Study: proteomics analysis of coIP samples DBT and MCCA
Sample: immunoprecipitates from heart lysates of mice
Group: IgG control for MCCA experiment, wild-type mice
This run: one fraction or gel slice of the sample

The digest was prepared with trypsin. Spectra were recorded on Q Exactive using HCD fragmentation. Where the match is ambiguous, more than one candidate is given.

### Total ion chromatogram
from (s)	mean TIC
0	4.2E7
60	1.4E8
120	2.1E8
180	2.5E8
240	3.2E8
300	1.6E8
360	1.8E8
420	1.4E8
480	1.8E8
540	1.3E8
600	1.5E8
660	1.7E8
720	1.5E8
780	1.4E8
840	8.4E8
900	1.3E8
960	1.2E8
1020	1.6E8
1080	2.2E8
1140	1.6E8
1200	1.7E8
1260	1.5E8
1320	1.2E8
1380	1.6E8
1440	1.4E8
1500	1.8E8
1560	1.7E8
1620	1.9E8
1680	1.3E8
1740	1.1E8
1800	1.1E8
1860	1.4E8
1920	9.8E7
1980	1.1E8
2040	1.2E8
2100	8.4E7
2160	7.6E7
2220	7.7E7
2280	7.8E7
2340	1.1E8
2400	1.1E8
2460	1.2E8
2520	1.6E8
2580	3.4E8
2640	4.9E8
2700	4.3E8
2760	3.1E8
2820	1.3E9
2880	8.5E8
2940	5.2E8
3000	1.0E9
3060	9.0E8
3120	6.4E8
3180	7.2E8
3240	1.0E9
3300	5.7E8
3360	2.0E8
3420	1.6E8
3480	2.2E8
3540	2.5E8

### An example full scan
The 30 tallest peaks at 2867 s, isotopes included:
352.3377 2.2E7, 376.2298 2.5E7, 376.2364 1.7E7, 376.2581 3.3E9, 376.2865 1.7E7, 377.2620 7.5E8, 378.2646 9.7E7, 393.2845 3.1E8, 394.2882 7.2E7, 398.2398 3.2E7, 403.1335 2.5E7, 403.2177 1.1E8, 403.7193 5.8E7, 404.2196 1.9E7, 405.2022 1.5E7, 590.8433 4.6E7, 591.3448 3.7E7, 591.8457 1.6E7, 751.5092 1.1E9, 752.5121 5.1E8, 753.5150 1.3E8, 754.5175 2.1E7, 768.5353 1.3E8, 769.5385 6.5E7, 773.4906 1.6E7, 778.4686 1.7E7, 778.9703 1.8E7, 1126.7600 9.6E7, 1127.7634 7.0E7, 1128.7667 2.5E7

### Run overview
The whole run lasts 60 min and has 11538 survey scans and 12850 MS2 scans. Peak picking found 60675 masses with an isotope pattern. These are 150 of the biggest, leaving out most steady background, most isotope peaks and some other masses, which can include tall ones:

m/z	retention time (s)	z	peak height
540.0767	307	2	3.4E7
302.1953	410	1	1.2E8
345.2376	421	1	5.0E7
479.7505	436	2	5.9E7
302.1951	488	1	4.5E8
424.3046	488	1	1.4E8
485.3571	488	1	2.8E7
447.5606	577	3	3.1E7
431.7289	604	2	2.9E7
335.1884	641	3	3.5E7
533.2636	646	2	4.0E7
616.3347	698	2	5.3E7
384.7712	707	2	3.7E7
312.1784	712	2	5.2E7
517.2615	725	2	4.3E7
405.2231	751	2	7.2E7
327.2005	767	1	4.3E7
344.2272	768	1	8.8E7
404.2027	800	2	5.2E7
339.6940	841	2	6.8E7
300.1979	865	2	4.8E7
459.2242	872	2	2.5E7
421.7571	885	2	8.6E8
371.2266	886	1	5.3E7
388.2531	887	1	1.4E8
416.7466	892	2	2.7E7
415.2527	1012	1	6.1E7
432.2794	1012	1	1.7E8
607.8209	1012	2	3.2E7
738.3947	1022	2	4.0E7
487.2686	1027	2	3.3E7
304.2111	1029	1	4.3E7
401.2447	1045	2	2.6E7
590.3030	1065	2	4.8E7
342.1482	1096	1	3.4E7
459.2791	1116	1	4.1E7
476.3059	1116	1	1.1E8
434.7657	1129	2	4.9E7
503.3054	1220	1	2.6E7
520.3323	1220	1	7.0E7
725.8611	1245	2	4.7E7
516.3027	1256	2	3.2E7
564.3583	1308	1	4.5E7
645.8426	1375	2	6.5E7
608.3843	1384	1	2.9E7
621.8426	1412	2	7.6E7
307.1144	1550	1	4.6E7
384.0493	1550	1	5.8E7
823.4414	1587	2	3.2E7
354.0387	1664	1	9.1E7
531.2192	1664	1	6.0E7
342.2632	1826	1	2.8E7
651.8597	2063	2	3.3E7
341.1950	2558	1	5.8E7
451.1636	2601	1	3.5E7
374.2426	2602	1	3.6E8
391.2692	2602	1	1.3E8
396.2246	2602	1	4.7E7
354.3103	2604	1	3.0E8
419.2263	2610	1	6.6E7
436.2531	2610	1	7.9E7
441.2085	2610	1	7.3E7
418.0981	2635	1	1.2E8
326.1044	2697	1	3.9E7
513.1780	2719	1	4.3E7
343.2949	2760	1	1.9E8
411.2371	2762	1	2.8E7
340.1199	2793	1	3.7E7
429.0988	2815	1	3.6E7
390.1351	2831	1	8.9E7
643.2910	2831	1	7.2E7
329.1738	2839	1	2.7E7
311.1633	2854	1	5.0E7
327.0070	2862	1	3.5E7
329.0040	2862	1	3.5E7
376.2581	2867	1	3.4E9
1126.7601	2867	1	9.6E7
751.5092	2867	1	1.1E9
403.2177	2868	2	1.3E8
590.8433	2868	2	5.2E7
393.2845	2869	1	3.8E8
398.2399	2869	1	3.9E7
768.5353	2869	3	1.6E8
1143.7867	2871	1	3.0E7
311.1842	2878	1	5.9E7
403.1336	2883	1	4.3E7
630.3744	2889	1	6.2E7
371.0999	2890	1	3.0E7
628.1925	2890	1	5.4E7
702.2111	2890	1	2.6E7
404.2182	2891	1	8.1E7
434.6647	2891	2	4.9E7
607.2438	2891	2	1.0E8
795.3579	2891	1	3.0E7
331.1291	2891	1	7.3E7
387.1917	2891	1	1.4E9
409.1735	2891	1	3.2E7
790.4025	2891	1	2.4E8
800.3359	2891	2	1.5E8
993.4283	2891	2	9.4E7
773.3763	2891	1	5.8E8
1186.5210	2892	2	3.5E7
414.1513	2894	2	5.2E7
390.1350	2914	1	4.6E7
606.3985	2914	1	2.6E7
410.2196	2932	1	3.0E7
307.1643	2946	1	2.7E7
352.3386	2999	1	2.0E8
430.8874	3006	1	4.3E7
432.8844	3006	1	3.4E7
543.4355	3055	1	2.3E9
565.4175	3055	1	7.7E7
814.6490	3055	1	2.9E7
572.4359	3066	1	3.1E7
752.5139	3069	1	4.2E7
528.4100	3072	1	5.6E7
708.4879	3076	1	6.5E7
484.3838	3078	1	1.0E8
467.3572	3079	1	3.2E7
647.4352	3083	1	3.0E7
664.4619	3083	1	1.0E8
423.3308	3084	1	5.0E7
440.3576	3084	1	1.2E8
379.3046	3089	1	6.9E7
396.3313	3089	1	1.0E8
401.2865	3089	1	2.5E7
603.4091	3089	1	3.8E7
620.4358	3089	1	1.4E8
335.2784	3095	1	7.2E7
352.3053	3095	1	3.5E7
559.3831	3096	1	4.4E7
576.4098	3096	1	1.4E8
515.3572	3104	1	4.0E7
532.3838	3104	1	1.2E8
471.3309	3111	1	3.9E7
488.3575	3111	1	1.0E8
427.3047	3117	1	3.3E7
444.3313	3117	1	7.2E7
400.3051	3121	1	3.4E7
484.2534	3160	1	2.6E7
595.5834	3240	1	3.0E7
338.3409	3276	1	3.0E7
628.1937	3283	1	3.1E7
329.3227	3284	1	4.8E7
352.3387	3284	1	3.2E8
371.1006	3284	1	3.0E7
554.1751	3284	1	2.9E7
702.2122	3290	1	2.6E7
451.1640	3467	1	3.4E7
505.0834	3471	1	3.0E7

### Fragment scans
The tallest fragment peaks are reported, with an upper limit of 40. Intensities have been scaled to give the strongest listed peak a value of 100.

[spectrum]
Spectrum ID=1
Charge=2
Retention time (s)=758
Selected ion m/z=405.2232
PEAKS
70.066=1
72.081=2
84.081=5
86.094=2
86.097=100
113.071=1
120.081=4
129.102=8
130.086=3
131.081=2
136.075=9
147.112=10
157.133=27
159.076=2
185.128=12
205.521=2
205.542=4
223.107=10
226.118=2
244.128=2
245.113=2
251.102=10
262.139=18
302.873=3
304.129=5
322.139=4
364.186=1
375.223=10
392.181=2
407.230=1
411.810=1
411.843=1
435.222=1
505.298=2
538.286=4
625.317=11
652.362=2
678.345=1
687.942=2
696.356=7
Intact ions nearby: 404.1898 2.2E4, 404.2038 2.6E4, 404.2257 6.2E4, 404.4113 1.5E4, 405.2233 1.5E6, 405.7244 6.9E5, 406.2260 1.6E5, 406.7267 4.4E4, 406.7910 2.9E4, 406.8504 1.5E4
Best match: LASYLDK
Confidence: 99%
Source protein: Keratin, type I cytoskeletal 9 (KRT9, P35527, Homo sapiens) (or a close relative), a common contaminant
Explained peaks: 147.112 -> y1 | 262.139 -> y2 | 375.223 -> y3 | 538.286 -> y4 | 625.317 -> y5 | 696.356 -> y6 | 185.128 -> b2 | 435.222 -> b4 | 129.102 -> y1-H2O | 130.086 -> y1-NH3 | 244.128 -> y2-H2O | 245.113 -> y2-NH3 | 678.345 -> y6-H2O | 157.133 -> a2 | 407.230 -> a4 | 131.081 -> internal AS-CO | 159.076 -> internal AS | 223.107 -> internal SY-CO | 251.102 -> internal SY | 304.129 -> internal ASY-H2O | 322.139 -> internal ASY | 364.186 -> internal SYL | 392.181 -> internal YLD | 84.081 -> K-NH3 immonium | 86.097 -> L/I immonium | 136.075 -> Y immonium

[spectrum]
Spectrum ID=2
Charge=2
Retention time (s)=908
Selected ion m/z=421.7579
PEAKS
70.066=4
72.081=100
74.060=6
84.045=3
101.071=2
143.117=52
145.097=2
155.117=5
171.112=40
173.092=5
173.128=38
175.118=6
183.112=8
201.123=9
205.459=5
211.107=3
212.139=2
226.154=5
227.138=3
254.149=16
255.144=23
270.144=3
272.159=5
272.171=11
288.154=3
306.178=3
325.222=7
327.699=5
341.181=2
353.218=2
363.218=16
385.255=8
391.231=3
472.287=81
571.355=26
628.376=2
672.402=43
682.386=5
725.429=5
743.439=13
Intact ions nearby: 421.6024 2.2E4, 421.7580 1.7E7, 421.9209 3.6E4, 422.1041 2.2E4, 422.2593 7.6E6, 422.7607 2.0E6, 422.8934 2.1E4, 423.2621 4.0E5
Best match: VATVSLPR
Confidence: 99%
Source protein: Trypsin (P00761, Sus scrofa), a common contaminant
Explained peaks: 175.118 -> y1 | 272.171 -> y2 | 385.255 -> y3 | 472.287 -> y4 | 672.402 -> y6 | 743.439 -> y7 | 171.112 -> b2 | 272.159 -> b3 | 255.144 -> y2-NH3 | 327.699 -> y6-H2O 2+ | 725.429 -> y7-H2O | 363.218 -> y7-H2O 2+ | 254.149 -> b3-H2O | 353.218 -> b4-H2O | 143.117 -> a2 | 145.097 -> internal AT-CO | 173.092 -> internal AT | 173.128 -> internal TV-CO | 183.112 -> internal TV-H2O | 201.123 -> internal TV | 270.144 -> internal TVS-H2O | 288.154 -> internal TVS | 70.066 -> P immonium | 72.081 -> V immonium | 74.060 -> T immonium

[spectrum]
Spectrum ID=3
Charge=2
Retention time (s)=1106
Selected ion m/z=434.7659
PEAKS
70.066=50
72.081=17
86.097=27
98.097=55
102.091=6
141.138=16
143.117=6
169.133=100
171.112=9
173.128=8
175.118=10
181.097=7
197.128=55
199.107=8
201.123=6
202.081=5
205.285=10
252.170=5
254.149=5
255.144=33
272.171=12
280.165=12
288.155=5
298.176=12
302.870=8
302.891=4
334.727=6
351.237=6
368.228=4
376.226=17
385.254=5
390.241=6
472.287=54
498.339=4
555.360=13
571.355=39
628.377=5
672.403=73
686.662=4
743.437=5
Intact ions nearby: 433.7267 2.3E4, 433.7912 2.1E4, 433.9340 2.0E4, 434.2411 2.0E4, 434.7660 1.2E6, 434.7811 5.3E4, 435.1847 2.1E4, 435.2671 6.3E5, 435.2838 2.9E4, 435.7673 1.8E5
Best match: LSPVISPR
Confidence: 95%
Source protein: Phosphodiesterase (Pde4d, F6QFD1)
Explained peaks: 175.118 -> y1 | 272.171 -> y2 | 472.287 -> y4 | 571.355 -> y5 | 201.123 -> b2 | 298.176 -> b3 | 255.144 -> y2-NH3 | 280.165 -> b3-H2O | 173.128 -> a2 | 70.066 -> P immonium | 72.081 -> V immonium | 86.097 -> L/I immonium

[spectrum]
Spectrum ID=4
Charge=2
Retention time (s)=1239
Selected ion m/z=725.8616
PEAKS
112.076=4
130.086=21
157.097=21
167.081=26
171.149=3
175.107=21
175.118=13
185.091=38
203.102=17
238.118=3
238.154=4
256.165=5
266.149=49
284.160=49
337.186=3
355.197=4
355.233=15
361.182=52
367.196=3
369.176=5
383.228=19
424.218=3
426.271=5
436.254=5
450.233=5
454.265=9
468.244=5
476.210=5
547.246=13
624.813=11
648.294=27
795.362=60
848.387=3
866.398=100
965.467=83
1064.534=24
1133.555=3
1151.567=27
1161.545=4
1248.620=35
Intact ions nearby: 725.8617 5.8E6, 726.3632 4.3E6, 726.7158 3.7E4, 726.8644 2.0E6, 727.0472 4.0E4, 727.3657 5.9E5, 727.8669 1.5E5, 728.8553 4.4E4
Best match: TTPSVVAFTADGER
Confidence: 99%
Source protein: Stress-70 protein, mitochondrial (Hspa9, P38647)
Explained peaks: 175.118 -> y1 | 361.182 -> y3 | 476.210 -> y4 | 547.246 -> y5 | 648.294 -> y6 | 795.362 -> y7 | 866.398 -> y8 | 965.467 -> y9 | 1064.534 -> y10 | 1151.567 -> y11 | 1248.620 -> y12 | 624.813 -> y12 2+ | 203.102 -> b2 | 848.387 -> y8-H2O | 1133.555 -> y11-H2O | 185.091 -> b2-H2O | 369.176 -> b4-H2O | 468.244 -> b5-H2O | 175.107 -> a2 | 266.149 -> internal PSV-H2O | 284.160 -> internal PSV | 383.228 -> internal PSVV | 454.265 -> internal PSVVA

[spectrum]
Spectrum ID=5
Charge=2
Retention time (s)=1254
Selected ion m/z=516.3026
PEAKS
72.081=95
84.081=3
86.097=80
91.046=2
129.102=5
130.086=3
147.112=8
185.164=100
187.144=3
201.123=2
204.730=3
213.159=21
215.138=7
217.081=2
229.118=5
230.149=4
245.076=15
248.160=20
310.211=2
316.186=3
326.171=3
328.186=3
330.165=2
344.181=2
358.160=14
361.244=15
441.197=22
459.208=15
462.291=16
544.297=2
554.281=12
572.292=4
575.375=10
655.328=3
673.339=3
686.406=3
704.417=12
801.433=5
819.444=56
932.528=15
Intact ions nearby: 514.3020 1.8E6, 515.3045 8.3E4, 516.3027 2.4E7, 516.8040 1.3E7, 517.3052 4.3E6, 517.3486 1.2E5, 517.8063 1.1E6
Best match: VLDELTLTK
Confidence: 99%
Source protein: Keratin, type I cytoskeletal 10 (KRT10, P13645, Homo sapiens) (or a close relative), a common contaminant
Explained peaks: 147.112 -> y1 | 248.160 -> y2 | 361.244 -> y3 | 462.291 -> y4 | 575.375 -> y5 | 704.417 -> y6 | 819.444 -> y7 | 932.528 -> y8 | 213.159 -> b2 | 328.186 -> b3 | 129.102 -> y1-H2O | 130.086 -> y1-NH3 | 230.149 -> y2-H2O | 686.406 -> y6-H2O | 801.433 -> y7-H2O | 185.164 -> a2 | 187.144 -> internal LT-CO | 201.123 -> internal LD-CO | 215.138 -> internal LT | 217.081 -> internal DE-CO | 229.118 -> internal LD | 245.076 -> internal DE | 316.186 -> internal TLT | 326.171 -> internal ELT-H2O | 344.181 -> internal ELT | 358.160 -> internal LDE | 459.208 -> internal DELT | 72.081 -> V immonium | 84.081 -> K-NH3 immonium | 86.097 -> L/I immonium

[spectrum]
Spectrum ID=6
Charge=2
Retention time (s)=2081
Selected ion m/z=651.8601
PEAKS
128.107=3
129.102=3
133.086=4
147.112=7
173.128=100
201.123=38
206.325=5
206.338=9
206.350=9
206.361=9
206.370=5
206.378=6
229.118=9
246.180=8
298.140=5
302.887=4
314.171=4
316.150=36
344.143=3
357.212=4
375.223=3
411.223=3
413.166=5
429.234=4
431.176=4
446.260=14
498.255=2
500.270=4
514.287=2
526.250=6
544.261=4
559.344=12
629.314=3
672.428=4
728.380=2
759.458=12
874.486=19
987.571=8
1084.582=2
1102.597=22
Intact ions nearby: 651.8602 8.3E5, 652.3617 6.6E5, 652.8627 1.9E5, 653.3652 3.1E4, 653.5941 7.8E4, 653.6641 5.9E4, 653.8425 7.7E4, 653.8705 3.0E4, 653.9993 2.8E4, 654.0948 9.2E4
Best match: SLDLDSIIAEVK
Confidence: 99%
Source protein: Keratin, type II cytoskeletal 1 (KRT1, P04264, Homo sapiens) (or a close relative), a common contaminant
Explained peaks: 147.112 -> y1 | 246.180 -> y2 | 375.223 -> y3 | 446.260 -> y4 | 559.344 -> y5 | 672.428 -> y6 | 759.458 -> y7 | 874.486 -> y8 | 987.571 -> y9 | 1102.597 -> y10 | 201.123 -> b2 | 316.150 -> b3 | 429.234 -> b4 | 544.261 -> b5 | 129.102 -> y1-H2O | 357.212 -> y3-H2O | 1084.582 -> y10-H2O | 298.140 -> b3-H2O | 411.223 -> b4-H2O | 526.250 -> b5-H2O | 173.128 -> a2 | 229.118 -> internal LD | 314.171 -> internal IAE | 344.143 -> internal DLD | 431.176 -> internal DLDS

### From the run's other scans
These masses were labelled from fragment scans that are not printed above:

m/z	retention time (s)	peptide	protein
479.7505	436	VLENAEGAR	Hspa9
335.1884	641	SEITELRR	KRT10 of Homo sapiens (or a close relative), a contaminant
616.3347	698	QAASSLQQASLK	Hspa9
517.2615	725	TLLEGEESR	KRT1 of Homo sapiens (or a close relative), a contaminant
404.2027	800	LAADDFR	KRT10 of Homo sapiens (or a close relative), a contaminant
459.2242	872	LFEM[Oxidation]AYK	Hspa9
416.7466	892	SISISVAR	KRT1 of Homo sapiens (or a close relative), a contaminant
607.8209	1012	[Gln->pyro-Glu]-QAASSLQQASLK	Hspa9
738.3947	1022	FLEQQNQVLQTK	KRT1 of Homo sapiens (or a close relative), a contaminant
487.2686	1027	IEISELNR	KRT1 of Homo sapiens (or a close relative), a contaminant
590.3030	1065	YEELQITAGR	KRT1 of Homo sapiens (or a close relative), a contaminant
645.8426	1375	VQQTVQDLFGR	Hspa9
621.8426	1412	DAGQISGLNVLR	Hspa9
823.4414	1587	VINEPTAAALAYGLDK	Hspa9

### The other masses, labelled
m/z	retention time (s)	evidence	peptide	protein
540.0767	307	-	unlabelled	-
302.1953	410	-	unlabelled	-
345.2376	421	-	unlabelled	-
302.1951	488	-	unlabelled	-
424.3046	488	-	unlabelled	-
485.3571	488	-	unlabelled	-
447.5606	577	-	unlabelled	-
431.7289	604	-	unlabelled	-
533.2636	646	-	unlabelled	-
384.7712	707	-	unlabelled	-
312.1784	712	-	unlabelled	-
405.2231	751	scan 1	LASYLDK	KRT9 of Homo sapiens (or a close relative), a contaminant
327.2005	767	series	probably a PEG-type polymer or detergent, one of a series with steps of C2H4O	-
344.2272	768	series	probably a PEG-type polymer or detergent, one of a series with steps of C2H4O	-
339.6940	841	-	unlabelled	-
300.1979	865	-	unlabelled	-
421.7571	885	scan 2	VATVSLPR	Trypsin (P00761) of Sus scrofa, a contaminant
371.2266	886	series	probably a PEG-type polymer or detergent, one of a series with steps of C2H4O	-
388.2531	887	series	probably a PEG-type polymer or detergent, one of a series with steps of C2H4O	-
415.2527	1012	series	probably a PEG-type polymer or detergent, one of a series with steps of C2H4O	-
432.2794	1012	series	probably a PEG-type polymer or detergent, one of a series with steps of C2H4O	-
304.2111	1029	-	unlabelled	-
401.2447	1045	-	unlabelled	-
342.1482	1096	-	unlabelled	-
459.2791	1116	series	probably a PEG-type polymer or detergent, one of a series with steps of C2H4O	-
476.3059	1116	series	probably a PEG-type polymer or detergent, one of a series with steps of C2H4O	-
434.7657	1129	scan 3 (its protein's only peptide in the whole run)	LSPVISPR	Pde4d (rests on one peptide)
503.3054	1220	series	probably a PEG-type polymer or detergent, one of a series with steps of C2H4O	-
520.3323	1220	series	probably a PEG-type polymer or detergent, one of a series with steps of C2H4O	-
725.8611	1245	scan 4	TTPSVVAFTADGER	Hspa9
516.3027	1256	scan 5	VLDELTLTK	KRT10 of Homo sapiens (or a close relative), a contaminant
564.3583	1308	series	probably a PEG-type polymer or detergent, one of a series with steps of C2H4O	-
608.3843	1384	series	probably a PEG-type polymer or detergent, one of a series with steps of C2H4O	-
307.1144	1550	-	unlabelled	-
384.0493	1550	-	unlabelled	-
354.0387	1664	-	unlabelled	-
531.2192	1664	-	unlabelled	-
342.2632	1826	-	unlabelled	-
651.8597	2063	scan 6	SLDLDSIIAEVK	KRT1 of Homo sapiens (or a close relative), a contaminant
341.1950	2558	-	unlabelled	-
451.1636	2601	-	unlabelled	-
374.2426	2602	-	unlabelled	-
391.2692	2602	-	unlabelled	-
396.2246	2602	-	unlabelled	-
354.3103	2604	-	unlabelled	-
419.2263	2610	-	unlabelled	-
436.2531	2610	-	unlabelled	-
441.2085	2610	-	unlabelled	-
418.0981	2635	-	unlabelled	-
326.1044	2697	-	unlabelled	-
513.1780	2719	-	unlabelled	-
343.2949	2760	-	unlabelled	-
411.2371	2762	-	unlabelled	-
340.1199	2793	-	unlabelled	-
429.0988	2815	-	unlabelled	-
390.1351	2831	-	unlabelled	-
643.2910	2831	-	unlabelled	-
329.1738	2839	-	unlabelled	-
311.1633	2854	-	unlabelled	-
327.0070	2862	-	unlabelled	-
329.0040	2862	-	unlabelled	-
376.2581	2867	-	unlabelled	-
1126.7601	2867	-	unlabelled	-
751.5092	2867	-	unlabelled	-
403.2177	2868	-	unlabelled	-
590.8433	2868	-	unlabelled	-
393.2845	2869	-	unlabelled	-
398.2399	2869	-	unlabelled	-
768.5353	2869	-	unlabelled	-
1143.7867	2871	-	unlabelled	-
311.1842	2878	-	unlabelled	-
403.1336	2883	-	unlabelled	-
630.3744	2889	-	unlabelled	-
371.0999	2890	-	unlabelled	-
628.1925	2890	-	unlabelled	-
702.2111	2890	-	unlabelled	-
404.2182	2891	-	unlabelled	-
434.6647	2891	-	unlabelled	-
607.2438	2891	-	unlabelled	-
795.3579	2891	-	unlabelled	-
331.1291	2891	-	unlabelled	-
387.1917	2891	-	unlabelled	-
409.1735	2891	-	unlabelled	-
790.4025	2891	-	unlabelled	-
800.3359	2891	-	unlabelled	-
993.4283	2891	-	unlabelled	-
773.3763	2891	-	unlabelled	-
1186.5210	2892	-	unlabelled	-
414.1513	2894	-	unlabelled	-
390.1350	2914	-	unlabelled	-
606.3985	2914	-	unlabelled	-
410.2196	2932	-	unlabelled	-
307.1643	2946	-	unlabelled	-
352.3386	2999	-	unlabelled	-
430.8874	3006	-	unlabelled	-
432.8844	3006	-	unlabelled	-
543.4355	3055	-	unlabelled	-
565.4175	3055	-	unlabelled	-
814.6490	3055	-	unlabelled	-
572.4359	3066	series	probably a PEG-type polymer or detergent, one of a series with steps of C2H4O	-
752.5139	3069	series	probably a PEG-type polymer or detergent, one of a series with steps of C2H4O	-
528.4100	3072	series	probably a PEG-type polymer or detergent, one of a series with steps of C2H4O	-
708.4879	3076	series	probably a PEG-type polymer or detergent, one of a series with steps of C2H4O	-
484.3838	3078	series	probably a PEG-type polymer or detergent, one of a series with steps of C2H4O	-
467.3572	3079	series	probably a PEG-type polymer or detergent, one of a series with steps of C2H4O	-
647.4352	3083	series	probably a PEG-type polymer or detergent, one of a series with steps of C2H4O	-
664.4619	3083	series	probably a PEG-type polymer or detergent, one of a series with steps of C2H4O	-
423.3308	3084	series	probably a PEG-type polymer or detergent, one of a series with steps of C2H4O	-
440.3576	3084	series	probably a PEG-type polymer or detergent, one of a series with steps of C2H4O	-
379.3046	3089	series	probably a PEG-type polymer or detergent, one of a series with steps of C2H4O	-
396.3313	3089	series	probably a PEG-type polymer or detergent, one of a series with steps of C2H4O	-
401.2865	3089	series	probably a PEG-type polymer or detergent, one of a series with steps of C2H4O	-
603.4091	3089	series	probably a PEG-type polymer or detergent, one of a series with steps of C2H4O	-
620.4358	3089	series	probably a PEG-type polymer or detergent, one of a series with steps of C2H4O	-
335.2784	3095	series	probably a PEG-type polymer or detergent, one of a series with steps of C2H4O	-
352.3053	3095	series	probably a PEG-type polymer or detergent, one of a series with steps of C2H4O	-
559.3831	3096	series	probably a PEG-type polymer or detergent, one of a series with steps of C2H4O	-
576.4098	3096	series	probably a PEG-type polymer or detergent, one of a series with steps of C2H4O	-
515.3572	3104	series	probably a PEG-type polymer or detergent, one of a series with steps of C2H4O	-
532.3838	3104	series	probably a PEG-type polymer or detergent, one of a series with steps of C2H4O	-
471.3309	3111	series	probably a PEG-type polymer or detergent, one of a series with steps of C2H4O	-
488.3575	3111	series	probably a PEG-type polymer or detergent, one of a series with steps of C2H4O	-
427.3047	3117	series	probably a PEG-type polymer or detergent, one of a series with steps of C2H4O	-
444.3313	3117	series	probably a PEG-type polymer or detergent, one of a series with steps of C2H4O	-
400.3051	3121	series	probably a PEG-type polymer or detergent, one of a series with steps of C2H4O	-
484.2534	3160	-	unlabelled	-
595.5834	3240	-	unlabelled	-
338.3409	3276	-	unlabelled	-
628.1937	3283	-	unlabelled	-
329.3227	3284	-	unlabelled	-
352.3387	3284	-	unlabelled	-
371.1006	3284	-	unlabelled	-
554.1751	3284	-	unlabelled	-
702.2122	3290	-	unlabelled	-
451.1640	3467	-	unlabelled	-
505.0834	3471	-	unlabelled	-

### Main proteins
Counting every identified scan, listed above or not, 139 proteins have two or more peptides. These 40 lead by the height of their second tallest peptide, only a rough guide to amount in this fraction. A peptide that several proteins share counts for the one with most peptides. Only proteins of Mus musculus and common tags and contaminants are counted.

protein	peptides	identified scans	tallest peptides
Stress-70 protein, mitochondrial (Hspa9, P38647)	55	210	7.6E7 6.5E7 5.9E7
Keratin, type II cytoskeletal 1 (KRT1, P04264, Homo sapiens), a common contaminant	42	101	4.8E7 4.3E7 4.0E7
Keratin, type I cytoskeletal 10 (KRT10, P13645, Homo sapiens), a common contaminant	33	67	5.2E7 3.6E7 3.5E7
Keratin, type II cytoskeletal 2 epidermal (KRT2, P35908, Homo sapiens), a common contaminant	31	54	2.8E7 1.8E7 1.5E7
Keratin, type I cytoskeletal 9 (KRT9, P35527, Homo sapiens), a common contaminant	24	48	7.2E7 1.8E7 7.0E6
Immunoglobulin heavy constant gamma 2A (Ighg2a, P01865) (or a close relative)	9	25	1.3E7 9.4E6 2.5E6
Sarcoplasmic/endoplasmic reticulum calcium ATPase 2 (Atp2a2, O55143)	38	76	7.1E6 7.1E6 7.1E6
Trifunctional enzyme subunit alpha, mitochondrial (Hadha, Q8BMS1)	27	40	7.2E6 7.0E6 6.4E6
ADP/ATP translocase 1 (Slc25a4, P48962)	9	10	7.8E6 7.0E6 5.4E6
Glycogen phosphorylase, muscle form (Pygm, Q9WUB3)	48	65	1.1E7 6.7E6 5.2E6
Heat shock cognate 71 kDa protein (Hspa8, P63017)	24	34	6.8E6 5.6E6 4.5E6
Igk protein (Igk, Q58EU8)	8	15	6.9E6 5.3E6 4.4E6
ATP synthase F(1) complex subunit alpha, mitochondrial (Atp5f1a, Q03265)	23	42	4.7E6 4.5E6 4.4E6
Endoplasmic reticulum chaperone BiP (Hspa5, P20029)	24	30	4.5E6 4.3E6 3.2E6
Heterogeneous nuclear ribonucleoprotein U (Hnrnpu, Q8VEK3)	16	20	5.6E6 3.8E6 3.8E6
Carnitine O-palmitoyltransferase 1, muscle isoform (Cpt1b, Q924X2)	24	34	6.5E6 3.7E6 2.6E6
Albumin (ALB, P02769, Bos taurus), a common contaminant	19	29	4.8E6 3.3E6 2.3E6
Immunoglobulin heavy constant mu (Ighm, P01872)	13	18	5.5E6 3.3E6 3.2E6
Keratin, type II cytoskeletal 5 (KRT5, P13647, Homo sapiens), a common contaminant	18	21	3.6E6 3.2E6 3.2E6
Myosin-6 (Myh6, Q02566)	48	60	3.3E6 3.1E6 2.8E6
ATP synthase F(1) complex catalytic subunit beta, mitochondrial (Atp5f1b, P56480)	23	43	3.3E6 3.1E6 3.0E6
Glycogen phosphorylase, brain form (Pygb, Q8CI94)	18	26	3.0E6 2.9E6 2.8E6
Keratin, type I cytoskeletal 14 (KRT14, P02533, Homo sapiens), a common contaminant	10	16	3.0E6 2.9E6 2.0E6
Isocitrate dehydrogenase [NADP], mitochondrial (Idh2, P54071)	15	20	3.3E6 2.7E6 2.7E6
ATP-dependent 6-phosphofructokinase, muscle type (Pfkm, P47857)	16	21	3.6E6 2.4E6 2.0E6
Glyceraldehyde-3-phosphate dehydrogenase (Gapdh, P16858)	9	10	2.7E6 2.4E6 1.3E6
Trypsin (P00761, Sus scrofa), a common contaminant	4	57	8.6E8 2.2E6 1.9E6
Electrogenic aspartate/glutamate antiporter SLC25A13, mitochondrial (Slc25a13, Q9QXX4)	16	19	2.5E6 2.2E6 1.8E6
Very long-chain specific acyl-CoA dehydrogenase, mitochondrial (Acadvl, P50544)	15	18	2.4E6 2.1E6 9.6E5
Ighg protein (Ighg, Q91Z05)	9	13	4.5E6 2.1E6 1.0E6
Alpha-actinin-2 (Actn2, Q9JI91)	33	37	2.8E6 2.0E6 2.0E6
Succinate dehydrogenase [ubiquinone] flavoprotein subunit, mitochondrial (Sdha, Q8K2B3)	16	18	2.1E6 2.0E6 1.9E6
Actin, alpha cardiac muscle 1 (Actc1, P68033) (or a close relative)	7	8	2.6E6 2.0E6 2.0E6
Polyadenylate-binding protein (Pabpc4, Q6PHQ9)	9	9	3.4E6 1.9E6 1.7E6
Aconitate hydratase, mitochondrial (Aco2, Q99KI0)	18	19	2.8E6 1.8E6 1.8E6
Ig-like domain-containing protein (Q9D8L4)	6	16	1.3E7 1.8E6 1.4E6
LIM domain-binding protein 3 (Ldb3, Q9JKS4)	14	14	1.7E6 1.7E6 9.4E5
3-ketoacyl-CoA thiolase, mitochondrial (Acaa2, Q8BWT1)	10	10	1.8E6 1.4E6 9.4E5
MICOS complex subunit Mic60 (Immt, Q8CAQ8)	18	19	1.4E6 1.3E6 1.2E6
RNA-binding protein EWS (Ewsr1, Q61545)	5	8	4.3E6 1.3E6 5.1E5